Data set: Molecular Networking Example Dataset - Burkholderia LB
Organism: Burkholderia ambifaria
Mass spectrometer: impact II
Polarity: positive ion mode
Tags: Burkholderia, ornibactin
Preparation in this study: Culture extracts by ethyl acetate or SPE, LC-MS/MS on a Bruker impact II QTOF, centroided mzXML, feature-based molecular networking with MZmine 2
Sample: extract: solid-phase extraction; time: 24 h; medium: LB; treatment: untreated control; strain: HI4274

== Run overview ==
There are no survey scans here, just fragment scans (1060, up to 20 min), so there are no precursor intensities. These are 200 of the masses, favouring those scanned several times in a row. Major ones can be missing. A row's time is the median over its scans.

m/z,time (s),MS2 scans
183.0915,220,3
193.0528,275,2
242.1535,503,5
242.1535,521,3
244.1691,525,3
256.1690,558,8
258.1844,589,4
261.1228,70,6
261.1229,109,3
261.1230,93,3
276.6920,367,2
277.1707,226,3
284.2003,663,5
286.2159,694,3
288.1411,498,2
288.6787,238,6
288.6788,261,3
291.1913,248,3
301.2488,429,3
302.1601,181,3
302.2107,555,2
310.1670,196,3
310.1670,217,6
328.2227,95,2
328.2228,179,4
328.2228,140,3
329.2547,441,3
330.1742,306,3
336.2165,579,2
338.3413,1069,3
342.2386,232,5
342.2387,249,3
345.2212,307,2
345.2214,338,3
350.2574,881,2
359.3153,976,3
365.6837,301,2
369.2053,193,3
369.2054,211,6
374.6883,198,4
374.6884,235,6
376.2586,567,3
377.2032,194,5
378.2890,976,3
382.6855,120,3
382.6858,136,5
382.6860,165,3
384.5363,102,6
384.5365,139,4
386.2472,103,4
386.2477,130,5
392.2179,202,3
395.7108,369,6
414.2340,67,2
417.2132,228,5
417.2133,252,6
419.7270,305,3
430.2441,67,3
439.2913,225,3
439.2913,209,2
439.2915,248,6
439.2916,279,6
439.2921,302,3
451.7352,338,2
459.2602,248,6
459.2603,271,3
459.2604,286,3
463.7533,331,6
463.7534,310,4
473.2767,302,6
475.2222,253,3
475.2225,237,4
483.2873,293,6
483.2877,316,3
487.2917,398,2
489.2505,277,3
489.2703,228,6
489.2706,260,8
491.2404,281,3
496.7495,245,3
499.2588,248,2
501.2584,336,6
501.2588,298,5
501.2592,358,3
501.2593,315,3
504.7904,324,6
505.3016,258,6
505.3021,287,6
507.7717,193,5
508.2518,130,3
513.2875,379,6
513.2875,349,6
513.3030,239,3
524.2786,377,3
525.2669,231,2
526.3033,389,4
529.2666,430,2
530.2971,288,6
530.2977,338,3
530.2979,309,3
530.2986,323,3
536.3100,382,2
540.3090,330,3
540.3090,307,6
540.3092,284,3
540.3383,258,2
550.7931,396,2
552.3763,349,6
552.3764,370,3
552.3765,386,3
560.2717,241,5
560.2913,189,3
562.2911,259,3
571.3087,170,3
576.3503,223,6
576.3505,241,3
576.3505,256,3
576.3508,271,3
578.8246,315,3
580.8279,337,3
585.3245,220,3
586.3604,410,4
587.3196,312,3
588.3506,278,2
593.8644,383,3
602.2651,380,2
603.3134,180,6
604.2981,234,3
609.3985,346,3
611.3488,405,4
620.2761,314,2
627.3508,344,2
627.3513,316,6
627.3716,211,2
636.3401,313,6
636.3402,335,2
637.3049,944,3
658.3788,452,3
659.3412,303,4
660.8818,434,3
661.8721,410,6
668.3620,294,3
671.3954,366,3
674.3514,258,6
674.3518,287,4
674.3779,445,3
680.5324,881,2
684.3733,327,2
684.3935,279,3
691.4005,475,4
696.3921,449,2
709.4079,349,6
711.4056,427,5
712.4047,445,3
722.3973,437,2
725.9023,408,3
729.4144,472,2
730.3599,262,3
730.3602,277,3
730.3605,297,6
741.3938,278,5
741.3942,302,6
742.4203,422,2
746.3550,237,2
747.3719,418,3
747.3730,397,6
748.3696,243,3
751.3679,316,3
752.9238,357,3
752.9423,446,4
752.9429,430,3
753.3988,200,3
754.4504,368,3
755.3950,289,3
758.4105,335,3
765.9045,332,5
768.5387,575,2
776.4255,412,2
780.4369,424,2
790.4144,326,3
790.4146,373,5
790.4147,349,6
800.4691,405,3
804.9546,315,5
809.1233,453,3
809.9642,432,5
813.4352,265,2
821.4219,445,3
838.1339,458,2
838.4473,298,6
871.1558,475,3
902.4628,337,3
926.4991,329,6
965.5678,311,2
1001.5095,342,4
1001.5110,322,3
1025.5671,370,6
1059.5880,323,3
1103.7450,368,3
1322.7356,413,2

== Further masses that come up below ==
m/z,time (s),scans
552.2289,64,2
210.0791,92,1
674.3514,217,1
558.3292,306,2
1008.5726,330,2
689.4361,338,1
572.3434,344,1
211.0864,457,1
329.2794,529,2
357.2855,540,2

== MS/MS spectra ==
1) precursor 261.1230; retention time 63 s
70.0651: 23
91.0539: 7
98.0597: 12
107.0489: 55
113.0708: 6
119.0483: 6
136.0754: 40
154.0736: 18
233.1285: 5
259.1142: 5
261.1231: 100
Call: [M+H]+ of cyclo(tyrosyl-prolyl) (C14H16N2O3); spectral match. O=C1C(Cc2ccc(O)cc2)N=C(O)C2CCCN12. Belongs to Organic acids and derivatives > Carboxylic acids and derivatives.
Fragment ions:
261.1231: C14H17N2O3+ (precursor)
233.1285: C13H17N2O2+
154.0736: C7H10N2O2+•
136.0754: C8H10NO+ tyrosine immonium
119.0483: C8H7O+
113.0708: C5H9N2O+
107.0489: C7H7O+ hydroxybenzyl
98.0597: C5H8NO+
91.0539: C7H7+ benzyl/tropylium
70.0651: C4H8N+ pyrrolinium (proline/pyrrolidine immonium)

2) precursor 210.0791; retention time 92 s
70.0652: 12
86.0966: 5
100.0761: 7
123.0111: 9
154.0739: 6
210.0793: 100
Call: 3[N-Morpholino]propane sulfonic acid, O=S(=O)(O)CCCN1CCOCC1; C7H15NO4S, [M+H]+. No standard was run. (p = 0.93).
Candidates for C7H15NO4S [M+H]+, with the chance of each:
0.93 3[N-Morpholino]propane sulfonic acid, O=S(=O)(O)CCCN1CCOCC1
0.07 not listed
Fragment ions:
210.0793: C7H16NO4S+ (precursor)
123.0111: C3H7O3S+
100.0761: C5H10NO+ methylene-morpholinium
86.0966: C5H12N+
70.0652: C4H8N+

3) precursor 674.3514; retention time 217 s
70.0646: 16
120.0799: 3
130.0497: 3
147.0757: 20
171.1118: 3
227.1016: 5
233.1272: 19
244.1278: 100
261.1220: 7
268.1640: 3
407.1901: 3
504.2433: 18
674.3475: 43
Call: [M+H]+ of C32H47N7O9; a weak lead is CC(N)C(=O)NC(C(=O)N1CCCC1C(=O)NC(Cc1ccc(O)cc1)C(=O)N1CCCC1C(=O)NC(CCC(N)=O)C(=O)O)C(C)C or something close to it. (p = 0.55). Likely class: Carboxylic acids and derivatives.
Fragment ions:
674.3475: C32H48N7O9+ (precursor)
504.2433: C24H34N5O7+
261.1220: C14H17N2O3+
244.1278: C10H18N3O4+
233.1272: C13H17N2O2+
227.1016: C10H15N2O4+
147.0757: C5H11N2O3+
70.0646: C4H8N+

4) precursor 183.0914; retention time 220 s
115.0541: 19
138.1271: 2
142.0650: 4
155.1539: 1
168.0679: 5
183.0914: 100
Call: Likely Harman, Cc1nccc2c1[nH]c1ccccc12 (C12H10N2, [M+H]+). (p = 0.86). Likely class: Harmala alkaloids.
Candidates for C12H10N2 [M+H]+, with the chance of each:
0.86 Harman, Cc1nccc2c1[nH]c1ccccc12
0.14 not listed
Fragment ions:
183.0914: C12H11N2+ (precursor)
168.0679: C11H8N2+•
142.0650: C10H8N+
115.0541: C9H7+

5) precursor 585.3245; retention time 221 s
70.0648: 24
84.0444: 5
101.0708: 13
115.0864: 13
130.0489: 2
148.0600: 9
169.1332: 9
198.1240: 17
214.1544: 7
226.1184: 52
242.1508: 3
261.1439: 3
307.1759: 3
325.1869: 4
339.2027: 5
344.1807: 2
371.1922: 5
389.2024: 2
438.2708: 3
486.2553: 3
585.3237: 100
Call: [M+H]+ of C26H44N6O9; a weak lead is CC(C)CC(NC(=O)C(CCC(N)=O)NC(=O)C1CCCN1C(=O)C(N)C(C)C)C(=O)NC(CCC(=O)O)C(=O)O or something close to it. (p = 0.52). Likely class: Polypeptides.
Candidates for C26H44N6O9 [M+H]+, with the chance of each:
0.13 CC(C)CC(NC(=O)C(CCC(N)=O)NC(=O)C1CCCN1C(=O)C(N)C(C)C)C(=O)NC(CCC(=O)O)C(=O)O
0.87 not listed
Fragment ions:
585.3237: C26H45N6O9+ (precursor)
486.2553: C21H36N5O8+
389.2024: C16H29N4O7+
371.1922: C16H27N4O6+
339.2027: C16H27N4O4+
325.1869: C15H25N4O4+
261.1439: C11H21N2O5+
226.1184: C10H16N3O3+
214.1544: C10H20N3O2+
198.1240: C9H16N3O2+
169.1332: C9H17N2O+
148.0600: C5H10NO4+
115.0864: C5H11N2O+
101.0708: C4H9N2O+
84.0444: C4H6NO+
70.0648: C4H8N+

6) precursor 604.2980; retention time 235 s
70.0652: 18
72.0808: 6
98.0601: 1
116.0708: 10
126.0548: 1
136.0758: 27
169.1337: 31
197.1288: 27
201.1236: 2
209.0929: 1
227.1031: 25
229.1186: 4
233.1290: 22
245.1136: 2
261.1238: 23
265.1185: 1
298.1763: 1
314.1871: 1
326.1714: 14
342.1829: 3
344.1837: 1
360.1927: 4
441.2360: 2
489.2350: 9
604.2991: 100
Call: Likely beta-casochemotide-1, CC(C)C(NC(=O)C1CCCN1C(=O)C(N)Cc1ccc(O)cc1)C(=O)NC(CCC(=O)O)C(=O)N1CCCC1C(=O)O or a close isomer (C29H41N5O9, [M+H]+). (p = 0.76). Likely class: Polypeptides.
Fragment ions:
604.2991: C29H42N5O9+ (precursor)
342.1829: C21H26O4+•
298.1763: C14H24N3O4+
261.1238: C14H17N2O3+
245.1136: C10H17N2O5+
233.1290: C13H17N2O2+
229.1186: C10H17N2O4+
227.1031: C10H15N2O4+
201.1236: C9H17N2O3+
197.1288: C10H17N2O2+
169.1337: C9H17N2O+
136.0758: C8H10NO+
126.0548: C6H8NO2+
116.0708: C5H10NO2+
98.0601: C5H8NO+
72.0808: C4H10N+
70.0652: C4H8N+

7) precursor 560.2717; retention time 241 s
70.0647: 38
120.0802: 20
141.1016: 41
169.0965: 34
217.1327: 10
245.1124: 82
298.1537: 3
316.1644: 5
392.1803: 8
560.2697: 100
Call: Likely CC(N)C(=O)N1CCCC1C(=O)NC(Cc1ccccc1)C(=O)N1CCCC1C(=O)NC(CCC(=O)O)C(=O)O or a close isomer (C27H37N5O8, [M+H]+). (p = 0.76).
Fragment ions:
560.2697: C27H38N5O8+ (precursor)
392.1803: C19H26N3O6+
316.1644: C17H22N3O3+
245.1124: C10H17N2O5+
217.1327: C13H17N2O+
169.0965: C8H13N2O2+
141.1016: C7H13N2O+
120.0802: C8H10N+
70.0647: C4H8N+

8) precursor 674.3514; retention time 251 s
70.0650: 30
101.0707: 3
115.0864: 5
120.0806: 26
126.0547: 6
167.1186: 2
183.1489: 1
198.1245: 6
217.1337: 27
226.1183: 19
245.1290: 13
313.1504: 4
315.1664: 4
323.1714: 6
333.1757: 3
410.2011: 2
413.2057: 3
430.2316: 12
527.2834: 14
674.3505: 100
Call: Likely CC(C)C(NC(=O)C(CO)NC(=O)C(CCC(N)=O)NC(=O)C1CCCN1C(=O)C1CCCN1C(=O)C(N)Cc1ccccc1)C(=O)O or a close isomer (C32H47N7O9, [M+H]+). (p = 0.76). Likely class: Polypeptides.
Fragment ions:
674.3505: C32H48N7O9+ (precursor)
430.2316: C23H32N3O5+
413.2057: C23H29N2O5+
410.2011: C18H28N5O6+
333.1757: C13H25N4O6+
323.1714: C15H23N4O4+
315.1664: C13H23N4O5+
313.1504: C13H21N4O5+
245.1290: C14H17N2O2+
226.1183: C10H16N3O3+
217.1337: C13H17N2O+
126.0547: C6H8NO2+
120.0806: C8H10N+
115.0864: C5H11N2O+
101.0707: C4H9N2O+
70.0650: C4H8N+

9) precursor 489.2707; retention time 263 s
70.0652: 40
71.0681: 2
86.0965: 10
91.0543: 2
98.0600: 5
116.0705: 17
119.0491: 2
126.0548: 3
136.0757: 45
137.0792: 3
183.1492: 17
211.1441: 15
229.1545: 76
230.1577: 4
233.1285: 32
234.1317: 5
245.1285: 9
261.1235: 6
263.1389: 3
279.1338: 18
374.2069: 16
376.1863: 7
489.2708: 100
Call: [M+H]+ of C25H36N4O6; a weak lead is CC(C)CC(N)C(=O)N1CCCC1C(=O)NC(Cc1ccc(O)cc1)C(=O)N1CCCC1C(=O)O or something close to it. (p = 0.52). Likely class: Polypeptides.
Candidates for C25H36N4O6 [M+H]+, with the chance of each:
0.11 CC(C)CC(N)C(=O)N1CCCC1C(=O)NC(Cc1ccc(O)cc1)C(=O)N1CCCC1C(=O)O
0.89 not listed
Fragment ions:
489.2708: C25H37N4O6+ (precursor)
376.1863: C19H26N3O5+
374.2069: C20H28N3O4+
279.1338: C14H19N2O4+
261.1235: C14H17N2O3+
245.1285: C14H17N2O2+
233.1285: C13H17N2O2+
229.1545: C11H21N2O3+
211.1441: C11H19N2O2+
183.1492: C10H19N2O+
136.0757: C8H10NO+
116.0705: C5H10NO2+
98.0600: C5H8NO+
86.0965: C5H12N+
70.0652: C4H8N+

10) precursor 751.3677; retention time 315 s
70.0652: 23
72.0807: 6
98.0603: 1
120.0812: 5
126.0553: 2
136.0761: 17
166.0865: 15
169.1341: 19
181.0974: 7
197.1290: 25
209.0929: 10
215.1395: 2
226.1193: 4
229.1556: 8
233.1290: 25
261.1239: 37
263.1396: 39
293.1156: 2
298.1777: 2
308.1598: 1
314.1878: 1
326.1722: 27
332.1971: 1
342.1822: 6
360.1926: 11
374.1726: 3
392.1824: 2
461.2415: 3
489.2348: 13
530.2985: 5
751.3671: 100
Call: Likely CC(C)C(NC(=O)C1CCCN1C(=O)C(N)Cc1ccc(O)cc1)C(=O)NC(CCC(=O)O)C(=O)N1CCCC1C(=O)NC(Cc1ccccc1)C(=O)O or a close isomer (C38H50N6O10, [M+H]+). (p = 0.71).
Fragment ions:
751.3671: C38H51N6O10+ (precursor)
461.2415: C28H33N2O4+
293.1156: C19H17O3+
263.1396: C14H19N2O3+
261.1239: C14H17N2O3+
233.1290: C13H17N2O2+
215.1395: C10H19N2O3+
197.1290: C10H17N2O2+
181.0974: C9H13N2O2+
169.1341: C9H17N2O+
166.0865: C9H12NO2+
136.0761: C8H10NO+
126.0553: C6H8NO2+
120.0812: C8H10N+
72.0807: C4H10N+
70.0652: C4H8N+

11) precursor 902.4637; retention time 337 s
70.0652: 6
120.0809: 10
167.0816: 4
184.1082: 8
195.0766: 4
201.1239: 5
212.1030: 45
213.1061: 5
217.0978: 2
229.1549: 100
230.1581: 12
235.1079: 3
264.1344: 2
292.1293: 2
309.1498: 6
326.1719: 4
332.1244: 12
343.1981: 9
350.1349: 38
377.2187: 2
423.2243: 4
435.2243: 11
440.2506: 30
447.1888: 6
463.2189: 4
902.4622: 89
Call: [M+H]+ of C42H63N9O13; a weak lead is CCC(C)C(NC(=O)C1CCCN1C(=O)C(CC(N)=O)NC(=O)C1CCCN1C(=O)C(NC(=O)C(CC(=O)O)NC(=O)C(CO)NC(=O)C(N)Cc1ccccc1)C(C)CC)C(=O)O or something close to it. (p = 0.50). Likely class: Peptidomimetics.
Candidates for C42H63N9O13 [M+H]+, with the chance of each:
0.15 CCC(C)C(NC(=O)C1CCCN1C(=O)C(CC(N)=O)NC(=O)C1CCCN1C(=O)C(NC(=O)C(CC(=O)O)NC(=O)C(CO)NC(=O)C(N)Cc1ccccc1)C(C)CC)C(=O)O
0.85 not listed
Fragment ions:
902.4622: C42H64N9O13+ (precursor)
229.1549: C11H21N2O3+
212.1030: C9H14N3O3+
201.1239: C9H17N2O3+
195.0766: C9H11N2O3+
184.1082: C8H14N3O2+
167.0816: C8H11N2O2+
120.0809: C8H10N+
70.0652: C4H8N+

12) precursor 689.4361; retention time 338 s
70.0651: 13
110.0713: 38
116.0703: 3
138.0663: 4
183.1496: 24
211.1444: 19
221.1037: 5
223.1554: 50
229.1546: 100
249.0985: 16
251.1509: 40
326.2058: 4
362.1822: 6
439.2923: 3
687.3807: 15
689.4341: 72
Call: [M+H]+ of C34H56N8O7; a weak lead is CC(C)CC(NC(=O)C1CCCN1C(=O)C(CC(C)C)NC(=O)C1CCCN1C(=O)C(CC(C)C)NC(=O)C(N)Cc1cnc[nH]1)C(=O)O or something close to it. (p = 0.51).
Candidates for C34H56N8O7 [M+H]+, with the chance of each:
0.31 CC(C)CC(NC(=O)C1CCCN1C(=O)C(CC(C)C)NC(=O)C1CCCN1C(=O)C(CC(C)C)NC(=O)C(N)Cc1cnc[nH]1)C(=O)O
0.04 CC(C)CC(N)C(=O)NC(Cc1cnc[nH]1)C(=O)NC(CC(C)C)C(=O)N1CCCC1C(=O)NC(CC(C)C)C(=O)N1CCCC1C(=O)O
0.65 not listed
Fragment ions:
689.4341: C34H57N8O7+ (precursor)
362.1822: C17H24N5O4+
249.0985: C11H13N4O3+
229.1546: C11H21N2O3+
223.1554: C11H19N4O+
221.1037: C10H13N4O2+
211.1444: C11H19N2O2+
183.1496: C10H19N2O+
138.0663: C6H8N3O+
110.0713: C5H8N3+
70.0651: C4H8N+

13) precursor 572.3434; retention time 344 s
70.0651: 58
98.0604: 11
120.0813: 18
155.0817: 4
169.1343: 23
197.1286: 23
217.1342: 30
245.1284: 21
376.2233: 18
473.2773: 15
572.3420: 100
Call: [M+H]+ of C30H45N5O6; a weak lead is CC(C)CC(NC(=O)C(Cc1ccccc1)NC(=O)C1CCCN1C(=O)C1CCCN1C(=O)C(N)C(C)C)C(=O)O or something close to it. (p = 0.59). Likely class: Polypeptides.
Fragment ions:
572.3420: C30H46N5O6+ (precursor)
376.2233: C20H30N3O4+
245.1284: C14H17N2O2+
197.1286: C10H17N2O2+
155.0817: C7H11N2O2+
120.0813: C8H10N+
98.0604: C5H8NO+
70.0651: C4H8N+

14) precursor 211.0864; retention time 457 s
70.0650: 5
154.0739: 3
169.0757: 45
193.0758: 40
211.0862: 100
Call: [M+H]+ of C13H10N2O; best candidate, uncertain: 1-acetyl beta carboline, CC(=O)c1nccc2c1[nH]c1ccccc12. (p = 0.52).
Candidates for C13H10N2O [M+H]+, with the chance of each:
0.52 1-acetyl beta carboline, CC(=O)c1nccc2c1[nH]c1ccccc12
0.48 not listed
Fragment ions:
211.0862: C13H11N2O+ (precursor)
193.0758: C13H9N2+
169.0757: C11H9N2+

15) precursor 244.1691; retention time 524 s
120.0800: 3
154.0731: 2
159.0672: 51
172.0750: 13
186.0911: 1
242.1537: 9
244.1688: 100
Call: HHQ, CCCCCCCc1cc(=O)c2ccccc2[nH]1; C16H21NO, [M+H]+. No standard was run. (p = 0.96). Likely class: Quinolines and derivatives.
Candidates for C16H21NO [M+H]+, with the chance of each:
0.96 HHQ, CCCCCCCc1cc(=O)c2ccccc2[nH]1
0.04 not listed
Fragment ions:
244.1688: C16H22NO+ (precursor)
172.0750: C11H10NO+
159.0672: C10H9NO+•
120.0800: C8H10N+

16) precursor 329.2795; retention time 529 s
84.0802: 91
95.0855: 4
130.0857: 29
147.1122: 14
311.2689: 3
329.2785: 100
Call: Lauroyl Lysine, C18H36N2O3, [M+H]+, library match (level 2). SMILES OC(=O)C(N)CCCCNC(=O)CCCCCCCCCCC Alternative with the same formula: Lys-C12:0. Compound class: Organic acids and derivatives / Carboxylic acids and derivatives.
Fragment ions:
329.2785: C18H37N2O3+ (precursor)
147.1122: C6H15N2O2+
130.0857: C6H12NO2+
95.0855: C7H11+
84.0802: C5H10N+

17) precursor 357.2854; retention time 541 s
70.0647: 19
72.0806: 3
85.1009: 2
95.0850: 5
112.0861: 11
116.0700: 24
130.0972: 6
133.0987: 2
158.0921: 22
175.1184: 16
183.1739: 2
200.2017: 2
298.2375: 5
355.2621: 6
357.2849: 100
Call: [M+H]+ of C18H36N4O3. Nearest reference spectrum Arg-C12:0, C(CCCN=C(N)N)(NC(=O)CCCCCCCCCCC)C(=O)O; the fit is partial, so an isomer is as likely. Chain isomers are possible. (Carboxylic acids and derivatives).
Fragment ions:
357.2849: C18H37N4O3+ (precursor)
298.2375: C17H32NO3+
183.1739: C12H23O+
175.1184: C6H15N4O2+
158.0921: C6H12N3O2+
130.0972: C5H12N3O+
116.0700: C5H10NO2+
112.0861: C5H10N3+
95.0850: C7H11+
85.1009: C6H13+
72.0806: C4H10N+
70.0647: C4H8N+

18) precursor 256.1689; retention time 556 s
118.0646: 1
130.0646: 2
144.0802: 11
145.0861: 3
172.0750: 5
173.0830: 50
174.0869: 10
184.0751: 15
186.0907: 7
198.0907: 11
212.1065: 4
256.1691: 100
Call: 2-(2-Heptenyl)-3-methyl-4-quinolinol, C17H21NO, [M+H]+, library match (level 2). SMILES CCCCC=CCc1[nH]c2ccccc2c(=O)c1C. Compound class: Quinolines and derivatives.
Fragment ions:
256.1691: C17H22NO+ (precursor)
212.1065: C14H14NO+
198.0907: C13H12NO+
186.0907: C12H12NO+
184.0751: C12H10NO+
173.0830: C11H11NO+•
172.0750: C11H10NO+
144.0802: C10H10N+
130.0646: C9H8N+
118.0646: C8H8N+

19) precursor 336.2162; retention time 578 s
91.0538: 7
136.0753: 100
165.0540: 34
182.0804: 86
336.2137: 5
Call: Likely C10:0 N-Acyl Tyrosine, CCCCCCCCCC(=O)NC(Cc1ccc(O)cc1)C(=O)O (C19H29NO4, [M+H]+). (p = 0.89). Likely class: Carboxylic acids and derivatives.
Candidates for C19H29NO4 [M+H]+, with the chance of each:
0.89 C10:0 N-Acyl Tyrosine, CCCCCCCCCC(=O)NC(Cc1ccc(O)cc1)C(=O)O
0.11 not listed
Fragment ions:
336.2137: C19H30NO4+ (precursor)
182.0804: C9H12NO3+
165.0540: C9H9O3+
136.0753: C8H10NO+ tyrosine immonium
91.0538: C7H7+ benzyl/tropylium

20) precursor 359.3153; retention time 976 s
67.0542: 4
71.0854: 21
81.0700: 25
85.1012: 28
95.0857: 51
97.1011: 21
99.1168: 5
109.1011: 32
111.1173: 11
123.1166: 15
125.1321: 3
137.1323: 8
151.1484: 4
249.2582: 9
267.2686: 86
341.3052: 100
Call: Tentative: MG 18:0 (C21H42O4, [M+H]+).
Fragment ions:
341.3052: C21H41O3+
267.2686: C18H35O+
249.2582: C18H33+
151.1484: C11H19+
137.1323: C10H17+
125.1321: C9H17+
123.1166: C9H15+
111.1173: C8H15+
109.1011: C8H13+
99.1168: C7H15+
97.1011: C7H13+
95.0857: C7H11+
85.1012: C6H13+
81.0700: C6H9+
71.0854: C5H11+
67.0542: C5H7+

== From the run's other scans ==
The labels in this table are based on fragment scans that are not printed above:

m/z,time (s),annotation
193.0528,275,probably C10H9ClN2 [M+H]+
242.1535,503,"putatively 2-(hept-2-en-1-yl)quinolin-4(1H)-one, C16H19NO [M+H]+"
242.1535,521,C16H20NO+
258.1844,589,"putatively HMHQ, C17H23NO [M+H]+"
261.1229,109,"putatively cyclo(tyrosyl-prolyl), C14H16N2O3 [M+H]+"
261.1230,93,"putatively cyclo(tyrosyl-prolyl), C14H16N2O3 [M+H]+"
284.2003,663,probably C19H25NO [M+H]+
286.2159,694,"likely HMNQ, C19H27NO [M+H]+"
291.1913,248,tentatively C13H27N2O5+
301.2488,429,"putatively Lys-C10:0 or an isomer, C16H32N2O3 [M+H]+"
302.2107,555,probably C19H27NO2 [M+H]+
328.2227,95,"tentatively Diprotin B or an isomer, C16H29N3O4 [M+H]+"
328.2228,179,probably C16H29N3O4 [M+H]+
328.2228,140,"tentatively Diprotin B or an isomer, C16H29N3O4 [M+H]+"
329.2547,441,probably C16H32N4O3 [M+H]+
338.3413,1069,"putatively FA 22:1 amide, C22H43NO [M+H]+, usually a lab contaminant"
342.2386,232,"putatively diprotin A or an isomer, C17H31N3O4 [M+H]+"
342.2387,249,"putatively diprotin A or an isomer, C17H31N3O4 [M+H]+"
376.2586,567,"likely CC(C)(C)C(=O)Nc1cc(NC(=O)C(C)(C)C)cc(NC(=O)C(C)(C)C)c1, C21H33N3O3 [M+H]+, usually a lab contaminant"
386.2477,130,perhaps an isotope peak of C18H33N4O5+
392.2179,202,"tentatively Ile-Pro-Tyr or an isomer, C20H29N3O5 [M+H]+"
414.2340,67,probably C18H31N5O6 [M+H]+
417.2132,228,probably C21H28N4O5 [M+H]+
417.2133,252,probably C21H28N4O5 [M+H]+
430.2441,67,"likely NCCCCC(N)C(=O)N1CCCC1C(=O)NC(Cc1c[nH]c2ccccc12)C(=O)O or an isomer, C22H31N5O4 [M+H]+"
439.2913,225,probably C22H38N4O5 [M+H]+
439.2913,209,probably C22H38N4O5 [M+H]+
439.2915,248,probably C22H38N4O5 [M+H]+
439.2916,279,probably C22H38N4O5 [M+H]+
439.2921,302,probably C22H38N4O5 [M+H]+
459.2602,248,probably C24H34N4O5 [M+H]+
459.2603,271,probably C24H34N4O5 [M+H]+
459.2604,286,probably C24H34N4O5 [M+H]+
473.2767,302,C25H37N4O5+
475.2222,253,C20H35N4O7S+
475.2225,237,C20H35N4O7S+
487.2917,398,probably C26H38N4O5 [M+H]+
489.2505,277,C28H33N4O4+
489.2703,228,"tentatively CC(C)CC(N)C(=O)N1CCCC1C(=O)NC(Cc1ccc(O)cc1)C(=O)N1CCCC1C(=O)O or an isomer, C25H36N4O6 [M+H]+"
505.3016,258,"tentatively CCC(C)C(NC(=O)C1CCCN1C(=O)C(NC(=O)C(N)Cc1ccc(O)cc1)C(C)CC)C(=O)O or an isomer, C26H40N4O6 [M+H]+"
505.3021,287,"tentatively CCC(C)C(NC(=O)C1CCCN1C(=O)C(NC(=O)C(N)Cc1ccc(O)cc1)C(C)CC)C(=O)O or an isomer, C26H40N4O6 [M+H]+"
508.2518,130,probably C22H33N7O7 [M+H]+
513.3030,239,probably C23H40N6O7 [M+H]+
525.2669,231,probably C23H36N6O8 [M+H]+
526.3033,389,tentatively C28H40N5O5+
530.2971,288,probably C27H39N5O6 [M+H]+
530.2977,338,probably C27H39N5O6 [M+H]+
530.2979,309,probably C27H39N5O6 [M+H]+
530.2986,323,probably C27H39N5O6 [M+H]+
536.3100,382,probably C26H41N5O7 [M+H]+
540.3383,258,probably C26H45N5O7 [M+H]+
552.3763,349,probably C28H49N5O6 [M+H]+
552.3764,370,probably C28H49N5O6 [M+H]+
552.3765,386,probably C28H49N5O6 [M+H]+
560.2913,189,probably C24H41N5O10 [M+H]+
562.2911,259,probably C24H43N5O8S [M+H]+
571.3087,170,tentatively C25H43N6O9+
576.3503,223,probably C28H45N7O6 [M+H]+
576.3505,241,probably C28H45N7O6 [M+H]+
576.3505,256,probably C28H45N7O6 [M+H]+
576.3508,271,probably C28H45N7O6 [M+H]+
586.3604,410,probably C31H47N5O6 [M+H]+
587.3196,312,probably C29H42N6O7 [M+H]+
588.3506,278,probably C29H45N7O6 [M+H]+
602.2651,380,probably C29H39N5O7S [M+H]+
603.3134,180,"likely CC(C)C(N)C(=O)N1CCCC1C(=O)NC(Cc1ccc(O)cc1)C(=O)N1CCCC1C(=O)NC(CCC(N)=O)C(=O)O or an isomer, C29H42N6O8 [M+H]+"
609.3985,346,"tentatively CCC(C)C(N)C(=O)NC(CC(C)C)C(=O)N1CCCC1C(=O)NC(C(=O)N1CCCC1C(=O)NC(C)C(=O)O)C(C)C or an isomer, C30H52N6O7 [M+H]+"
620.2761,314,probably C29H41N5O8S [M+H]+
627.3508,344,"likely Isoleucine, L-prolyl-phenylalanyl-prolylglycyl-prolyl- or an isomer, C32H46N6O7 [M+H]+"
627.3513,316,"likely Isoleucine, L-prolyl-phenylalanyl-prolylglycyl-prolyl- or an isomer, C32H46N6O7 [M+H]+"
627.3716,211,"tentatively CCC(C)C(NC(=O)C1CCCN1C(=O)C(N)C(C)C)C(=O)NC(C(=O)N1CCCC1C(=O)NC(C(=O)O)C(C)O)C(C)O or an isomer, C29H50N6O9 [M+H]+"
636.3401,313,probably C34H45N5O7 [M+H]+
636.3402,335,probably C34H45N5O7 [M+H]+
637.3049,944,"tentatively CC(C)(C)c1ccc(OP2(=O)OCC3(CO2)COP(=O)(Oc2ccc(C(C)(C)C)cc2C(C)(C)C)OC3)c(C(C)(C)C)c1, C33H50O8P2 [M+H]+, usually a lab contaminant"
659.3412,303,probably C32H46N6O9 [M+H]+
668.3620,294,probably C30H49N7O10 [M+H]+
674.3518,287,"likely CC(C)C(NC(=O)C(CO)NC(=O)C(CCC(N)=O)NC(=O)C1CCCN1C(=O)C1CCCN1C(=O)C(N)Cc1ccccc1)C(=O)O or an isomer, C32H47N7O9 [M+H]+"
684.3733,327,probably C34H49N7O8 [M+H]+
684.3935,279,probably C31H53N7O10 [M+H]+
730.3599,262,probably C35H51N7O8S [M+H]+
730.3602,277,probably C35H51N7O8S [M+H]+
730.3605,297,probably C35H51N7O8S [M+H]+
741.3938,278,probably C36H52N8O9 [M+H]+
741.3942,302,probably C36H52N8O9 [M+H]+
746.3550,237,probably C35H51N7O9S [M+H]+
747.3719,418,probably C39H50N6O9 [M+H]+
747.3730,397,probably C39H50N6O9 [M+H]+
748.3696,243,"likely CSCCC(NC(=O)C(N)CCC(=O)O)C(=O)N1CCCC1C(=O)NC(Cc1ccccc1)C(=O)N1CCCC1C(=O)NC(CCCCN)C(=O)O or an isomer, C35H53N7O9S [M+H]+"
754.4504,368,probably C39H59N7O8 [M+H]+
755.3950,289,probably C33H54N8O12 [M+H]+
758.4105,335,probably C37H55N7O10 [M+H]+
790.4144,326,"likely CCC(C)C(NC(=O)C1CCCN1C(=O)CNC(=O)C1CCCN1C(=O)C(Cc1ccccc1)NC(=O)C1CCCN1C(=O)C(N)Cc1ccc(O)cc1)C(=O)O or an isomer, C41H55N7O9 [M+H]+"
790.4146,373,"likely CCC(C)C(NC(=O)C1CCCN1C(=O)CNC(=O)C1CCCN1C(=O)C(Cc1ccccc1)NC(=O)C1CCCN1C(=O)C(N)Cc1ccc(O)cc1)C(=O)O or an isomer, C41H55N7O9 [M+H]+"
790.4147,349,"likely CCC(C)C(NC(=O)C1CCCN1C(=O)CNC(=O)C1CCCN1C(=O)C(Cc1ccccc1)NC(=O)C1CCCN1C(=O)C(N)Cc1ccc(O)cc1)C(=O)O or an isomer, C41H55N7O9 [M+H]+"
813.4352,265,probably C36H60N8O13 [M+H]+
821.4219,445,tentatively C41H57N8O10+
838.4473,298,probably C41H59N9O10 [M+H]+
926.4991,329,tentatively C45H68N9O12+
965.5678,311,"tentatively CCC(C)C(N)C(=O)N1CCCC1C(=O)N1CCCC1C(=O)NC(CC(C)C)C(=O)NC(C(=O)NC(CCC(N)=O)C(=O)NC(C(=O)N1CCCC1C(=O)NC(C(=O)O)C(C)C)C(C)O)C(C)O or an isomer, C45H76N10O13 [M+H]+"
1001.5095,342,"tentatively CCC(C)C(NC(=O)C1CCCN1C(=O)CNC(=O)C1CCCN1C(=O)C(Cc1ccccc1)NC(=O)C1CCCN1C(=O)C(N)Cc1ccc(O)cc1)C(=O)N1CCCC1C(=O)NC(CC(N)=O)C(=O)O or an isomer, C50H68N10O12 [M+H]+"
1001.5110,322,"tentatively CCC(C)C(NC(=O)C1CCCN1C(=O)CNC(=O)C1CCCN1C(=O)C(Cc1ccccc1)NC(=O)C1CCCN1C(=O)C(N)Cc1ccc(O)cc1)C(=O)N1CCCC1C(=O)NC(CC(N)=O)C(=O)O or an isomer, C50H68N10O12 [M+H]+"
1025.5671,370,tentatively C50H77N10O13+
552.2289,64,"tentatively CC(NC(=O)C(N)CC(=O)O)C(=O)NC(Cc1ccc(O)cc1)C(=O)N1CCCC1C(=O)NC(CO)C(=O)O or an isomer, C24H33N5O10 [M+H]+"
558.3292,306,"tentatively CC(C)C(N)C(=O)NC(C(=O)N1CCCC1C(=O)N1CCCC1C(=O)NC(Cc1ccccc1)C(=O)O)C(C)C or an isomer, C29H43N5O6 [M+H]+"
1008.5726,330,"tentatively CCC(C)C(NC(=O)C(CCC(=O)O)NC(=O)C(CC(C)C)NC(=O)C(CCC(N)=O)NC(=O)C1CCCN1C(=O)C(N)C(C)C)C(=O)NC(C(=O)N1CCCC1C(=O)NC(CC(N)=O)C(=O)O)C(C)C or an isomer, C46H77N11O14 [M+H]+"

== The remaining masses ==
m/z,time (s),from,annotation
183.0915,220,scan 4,"likely Harman, C12H10N2 [M+H]+"
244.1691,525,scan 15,"HHQ, C16H21NO [M+H]+"
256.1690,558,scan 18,"putatively 2-(2-Heptenyl)-3-methyl-4-quinolinol, C17H21NO [M+H]+"
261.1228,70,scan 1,"putatively cyclo(tyrosyl-prolyl), C14H16N2O3 [M+H]+"
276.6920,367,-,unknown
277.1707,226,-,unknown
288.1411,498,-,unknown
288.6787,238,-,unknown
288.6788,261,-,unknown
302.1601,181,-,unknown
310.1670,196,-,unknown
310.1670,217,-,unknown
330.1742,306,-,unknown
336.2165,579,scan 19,"likely C10:0 N-Acyl Tyrosine, C19H29NO4 [M+H]+"
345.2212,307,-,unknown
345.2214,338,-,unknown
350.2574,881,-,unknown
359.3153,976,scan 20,"tentatively MG 18:0 or an isomer, C21H42O4 [M+H]+"
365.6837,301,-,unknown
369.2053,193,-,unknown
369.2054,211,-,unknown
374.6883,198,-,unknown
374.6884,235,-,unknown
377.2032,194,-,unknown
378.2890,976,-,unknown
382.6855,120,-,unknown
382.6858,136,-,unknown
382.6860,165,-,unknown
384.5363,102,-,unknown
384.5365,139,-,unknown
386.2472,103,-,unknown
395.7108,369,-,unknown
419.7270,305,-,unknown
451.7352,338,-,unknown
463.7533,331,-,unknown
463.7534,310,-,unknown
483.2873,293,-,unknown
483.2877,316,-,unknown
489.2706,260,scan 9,"tentatively CC(C)CC(N)C(=O)N1CCCC1C(=O)NC(Cc1ccc(O)cc1)C(=O)N1CCCC1C(=O)O or an isomer, C25H36N4O6 [M+H]+"
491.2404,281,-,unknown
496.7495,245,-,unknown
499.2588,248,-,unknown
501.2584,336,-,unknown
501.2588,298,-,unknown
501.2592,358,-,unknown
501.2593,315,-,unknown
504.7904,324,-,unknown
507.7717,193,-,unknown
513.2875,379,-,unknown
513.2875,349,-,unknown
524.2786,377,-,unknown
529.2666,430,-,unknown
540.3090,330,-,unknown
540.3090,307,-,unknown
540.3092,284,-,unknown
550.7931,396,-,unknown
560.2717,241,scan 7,"likely CC(N)C(=O)N1CCCC1C(=O)NC(Cc1ccccc1)C(=O)N1CCCC1C(=O)NC(CCC(=O)O)C(=O)O or an isomer, C27H37N5O8 [M+H]+"
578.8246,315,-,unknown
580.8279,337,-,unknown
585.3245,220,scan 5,"tentatively CC(C)CC(NC(=O)C(CCC(N)=O)NC(=O)C1CCCN1C(=O)C(N)C(C)C)C(=O)NC(CCC(=O)O)C(=O)O or an isomer, C26H44N6O9 [M+H]+"
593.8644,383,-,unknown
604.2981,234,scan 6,"likely beta-casochemotide-1 or an isomer, C29H41N5O9 [M+H]+"
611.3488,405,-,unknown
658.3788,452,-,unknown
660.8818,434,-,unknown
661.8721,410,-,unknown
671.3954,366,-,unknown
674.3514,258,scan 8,"likely CC(C)C(NC(=O)C(CO)NC(=O)C(CCC(N)=O)NC(=O)C1CCCN1C(=O)C1CCCN1C(=O)C(N)Cc1ccccc1)C(=O)O or an isomer, C32H47N7O9 [M+H]+"
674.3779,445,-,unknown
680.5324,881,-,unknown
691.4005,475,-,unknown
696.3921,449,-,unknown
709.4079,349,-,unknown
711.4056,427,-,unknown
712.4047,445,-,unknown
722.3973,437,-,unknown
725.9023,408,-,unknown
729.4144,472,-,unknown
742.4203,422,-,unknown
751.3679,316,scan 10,"likely CC(C)C(NC(=O)C1CCCN1C(=O)C(N)Cc1ccc(O)cc1)C(=O)NC(CCC(=O)O)C(=O)N1CCCC1C(=O)NC(Cc1ccccc1)C(=O)O or an isomer, C38H50N6O10 [M+H]+"
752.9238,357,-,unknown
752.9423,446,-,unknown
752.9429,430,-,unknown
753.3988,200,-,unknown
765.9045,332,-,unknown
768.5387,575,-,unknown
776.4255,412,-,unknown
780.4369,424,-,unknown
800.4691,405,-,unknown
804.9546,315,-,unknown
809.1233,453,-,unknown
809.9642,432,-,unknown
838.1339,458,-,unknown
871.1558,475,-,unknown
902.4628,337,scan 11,"tentatively CCC(C)C(NC(=O)C1CCCN1C(=O)C(CC(N)=O)NC(=O)C1CCCN1C(=O)C(NC(=O)C(CC(=O)O)NC(=O)C(CO)NC(=O)C(N)Cc1ccccc1)C(C)CC)C(=O)O or an isomer, C42H63N9O13 [M+H]+"
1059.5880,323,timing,probably [2M+H]+ of the molecule that gives 530.2986 (C27H39N5O6)
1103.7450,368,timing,probably [2M+H]+ of the molecule that gives 552.3764 (C28H49N5O6)
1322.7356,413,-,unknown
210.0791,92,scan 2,"3[N-Morpholino]propane sulfonic acid, C7H15NO4S [M+H]+, usually a lab contaminant"
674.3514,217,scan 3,"tentatively CC(N)C(=O)NC(C(=O)N1CCCC1C(=O)NC(Cc1ccc(O)cc1)C(=O)N1CCCC1C(=O)NC(CCC(N)=O)C(=O)O)C(C)C or an isomer, C32H47N7O9 [M+H]+"
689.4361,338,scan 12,"tentatively CC(C)CC(NC(=O)C1CCCN1C(=O)C(CC(C)C)NC(=O)C1CCCN1C(=O)C(CC(C)C)NC(=O)C(N)Cc1cnc[nH]1)C(=O)O or an isomer, C34H56N8O7 [M+H]+"
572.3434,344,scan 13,"tentatively CC(C)CC(NC(=O)C(Cc1ccccc1)NC(=O)C1CCCN1C(=O)C1CCCN1C(=O)C(N)C(C)C)C(=O)O or an isomer, C30H45N5O6 [M+H]+"
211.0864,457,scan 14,"tentatively 1-acetyl beta carboline, C13H10N2O [M+H]+"
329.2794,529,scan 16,"putatively Lauroyl Lysine or an isomer, C18H36N2O3 [M+H]+"
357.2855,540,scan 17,"tentatively Arg-C12:0 or an isomer, C18H36N4O3 [M+H]+"

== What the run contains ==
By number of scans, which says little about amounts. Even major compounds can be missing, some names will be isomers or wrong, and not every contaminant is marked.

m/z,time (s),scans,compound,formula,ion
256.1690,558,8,putatively 2-(2-Heptenyl)-3-methyl-4-quinolinol,C17H21NO,[M+H]+
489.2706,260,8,tentatively CC(C)CC(N)C(=O)N1CCCC1C(=O)NC(Cc1ccc(O)cc1)C(=O)N1CCCC1C(=O)O or an isomer,C25H36N4O6,[M+H]+
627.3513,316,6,"likely Isoleucine, L-prolyl-phenylalanyl-prolylglycyl-prolyl- or an isomer",C32H46N6O7,[M+H]+
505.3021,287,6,tentatively CCC(C)C(NC(=O)C1CCCN1C(=O)C(NC(=O)C(N)Cc1ccc(O)cc1)C(C)CC)C(=O)O or an isomer,C26H40N4O6,[M+H]+
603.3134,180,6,likely CC(C)C(N)C(=O)N1CCCC1C(=O)NC(Cc1ccc(O)cc1)C(=O)N1CCCC1C(=O)NC(CCC(N)=O)C(=O)O or an isomer,C29H42N6O8,[M+H]+
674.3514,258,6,likely CC(C)C(NC(=O)C(CO)NC(=O)C(CCC(N)=O)NC(=O)C1CCCN1C(=O)C1CCCN1C(=O)C(N)Cc1ccccc1)C(=O)O or an isomer,C32H47N7O9,[M+H]+
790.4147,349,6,likely CCC(C)C(NC(=O)C1CCCN1C(=O)CNC(=O)C1CCCN1C(=O)C(Cc1ccccc1)NC(=O)C1CCCN1C(=O)C(N)Cc1ccc(O)cc1)C(=O)O or an isomer,C41H55N7O9,[M+H]+
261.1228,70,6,putatively cyclo(tyrosyl-prolyl),C14H16N2O3,[M+H]+
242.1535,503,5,putatively 2-(hept-2-en-1-yl)quinolin-4(1H)-one,C16H19NO,[M+H]+
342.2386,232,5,putatively diprotin A or an isomer,C17H31N3O4,[M+H]+
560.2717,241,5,likely CC(N)C(=O)N1CCCC1C(=O)NC(Cc1ccccc1)C(=O)N1CCCC1C(=O)NC(CCC(=O)O)C(=O)O or an isomer,C27H37N5O8,[M+H]+
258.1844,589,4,putatively HMHQ,C17H23NO,[M+H]+
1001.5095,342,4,tentatively CCC(C)C(NC(=O)C1CCCN1C(=O)CNC(=O)C1CCCN1C(=O)C(Cc1ccccc1)NC(=O)C1CCCN1C(=O)C(N)Cc1ccc(O)cc1)C(=O)N1CCCC1C(=O)NC(CC(N)=O)C(=O)O or an isomer,C50H68N10O12,[M+H]+
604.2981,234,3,likely beta-casochemotide-1 or an isomer,C29H41N5O9,[M+H]+
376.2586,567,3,"likely CC(C)(C)C(=O)Nc1cc(NC(=O)C(C)(C)C)cc(NC(=O)C(C)(C)C)c1, usually a lab contaminant",C21H33N3O3,[M+H]+
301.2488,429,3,putatively Lys-C10:0 or an isomer,C16H32N2O3,[M+H]+
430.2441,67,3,likely NCCCCC(N)C(=O)N1CCCC1C(=O)NC(Cc1c[nH]c2ccccc12)C(=O)O or an isomer,C22H31N5O4,[M+H]+
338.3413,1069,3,"putatively FA 22:1 amide, usually a lab contaminant",C22H43NO,[M+H]+
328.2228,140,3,tentatively Diprotin B or an isomer,C16H29N3O4,[M+H]+
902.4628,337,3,tentatively CCC(C)C(NC(=O)C1CCCN1C(=O)C(CC(N)=O)NC(=O)C1CCCN1C(=O)C(NC(=O)C(CC(=O)O)NC(=O)C(CO)NC(=O)C(N)Cc1ccccc1)C(C)CC)C(=O)O or an isomer,C42H63N9O13,[M+H]+
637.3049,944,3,"tentatively CC(C)(C)c1ccc(OP2(=O)OCC3(CO2)COP(=O)(Oc2ccc(C(C)(C)C)cc2C(C)(C)C)OC3)c(C(C)(C)C)c1, usually a lab contaminant",C33H50O8P2,[M+H]+
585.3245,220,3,tentatively CC(C)CC(NC(=O)C(CCC(N)=O)NC(=O)C1CCCN1C(=O)C(N)C(C)C)C(=O)NC(CCC(=O)O)C(=O)O or an isomer,C26H44N6O9,[M+H]+
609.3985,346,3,tentatively CCC(C)C(N)C(=O)NC(CC(C)C)C(=O)N1CCCC1C(=O)NC(C(=O)N1CCCC1C(=O)NC(C)C(=O)O)C(C)C or an isomer,C30H52N6O7,[M+H]+
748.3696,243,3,likely CSCCC(NC(=O)C(N)CCC(=O)O)C(=O)N1CCCC1C(=O)NC(Cc1ccccc1)C(=O)N1CCCC1C(=O)NC(CCCCN)C(=O)O or an isomer,C35H53N7O9S,[M+H]+
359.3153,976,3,tentatively MG 18:0 or an isomer,C21H42O4,[M+H]+
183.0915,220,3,likely Harman,C12H10N2,[M+H]+
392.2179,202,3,tentatively Ile-Pro-Tyr or an isomer,C20H29N3O5,[M+H]+
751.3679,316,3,likely CC(C)C(NC(=O)C1CCCN1C(=O)C(N)Cc1ccc(O)cc1)C(=O)NC(CCC(=O)O)C(=O)N1CCCC1C(=O)NC(Cc1ccccc1)C(=O)O or an isomer,C38H50N6O10,[M+H]+
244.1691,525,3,HHQ,C16H21NO,[M+H]+
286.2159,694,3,likely HMNQ,C19H27NO,[M+H]+
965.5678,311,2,tentatively CCC(C)C(N)C(=O)N1CCCC1C(=O)N1CCCC1C(=O)NC(CC(C)C)C(=O)NC(C(=O)NC(CCC(N)=O)C(=O)NC(C(=O)N1CCCC1C(=O)NC(C(=O)O)C(C)C)C(C)O)C(C)O or an isomer,C45H76N10O13,[M+H]+
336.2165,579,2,likely C10:0 N-Acyl Tyrosine,C19H29NO4,[M+H]+
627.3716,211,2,tentatively CCC(C)C(NC(=O)C1CCCN1C(=O)C(N)C(C)C)C(=O)NC(C(=O)N1CCCC1C(=O)NC(C(=O)O)C(C)O)C(C)O or an isomer,C29H50N6O9,[M+H]+
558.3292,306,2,tentatively CC(C)C(N)C(=O)NC(C(=O)N1CCCC1C(=O)N1CCCC1C(=O)NC(Cc1ccccc1)C(=O)O)C(C)C or an isomer,C29H43N5O6,[M+H]+
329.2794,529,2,putatively Lauroyl Lysine or an isomer,C18H36N2O3,[M+H]+
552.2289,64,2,tentatively CC(NC(=O)C(N)CC(=O)O)C(=O)NC(Cc1ccc(O)cc1)C(=O)N1CCCC1C(=O)NC(CO)C(=O)O or an isomer,C24H33N5O10,[M+H]+
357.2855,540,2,tentatively Arg-C12:0 or an isomer,C18H36N4O3,[M+H]+
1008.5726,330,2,tentatively CCC(C)C(NC(=O)C(CCC(=O)O)NC(=O)C(CC(C)C)NC(=O)C(CCC(N)=O)NC(=O)C1CCCN1C(=O)C(N)C(C)C)C(=O)NC(C(=O)N1CCCC1C(=O)NC(CC(N)=O)C(=O)O)C(C)C or an isomer,C46H77N11O14,[M+H]+
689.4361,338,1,tentatively CC(C)CC(NC(=O)C1CCCN1C(=O)C(CC(C)C)NC(=O)C1CCCN1C(=O)C(CC(C)C)NC(=O)C(N)Cc1cnc[nH]1)C(=O)O or an isomer,C34H56N8O7,[M+H]+
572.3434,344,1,tentatively CC(C)CC(NC(=O)C(Cc1ccccc1)NC(=O)C1CCCN1C(=O)C1CCCN1C(=O)C(N)C(C)C)C(=O)O or an isomer,C30H45N5O6,[M+H]+
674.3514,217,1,tentatively CC(N)C(=O)NC(C(=O)N1CCCC1C(=O)NC(Cc1ccc(O)cc1)C(=O)N1CCCC1C(=O)NC(CCC(N)=O)C(=O)O)C(C)C or an isomer,C32H47N7O9,[M+H]+
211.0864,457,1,tentatively 1-acetyl beta carboline,C13H10N2O,[M+H]+
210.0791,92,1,"3[N-Morpholino]propane sulfonic acid, usually a lab contaminant",C7H15NO4S,[M+H]+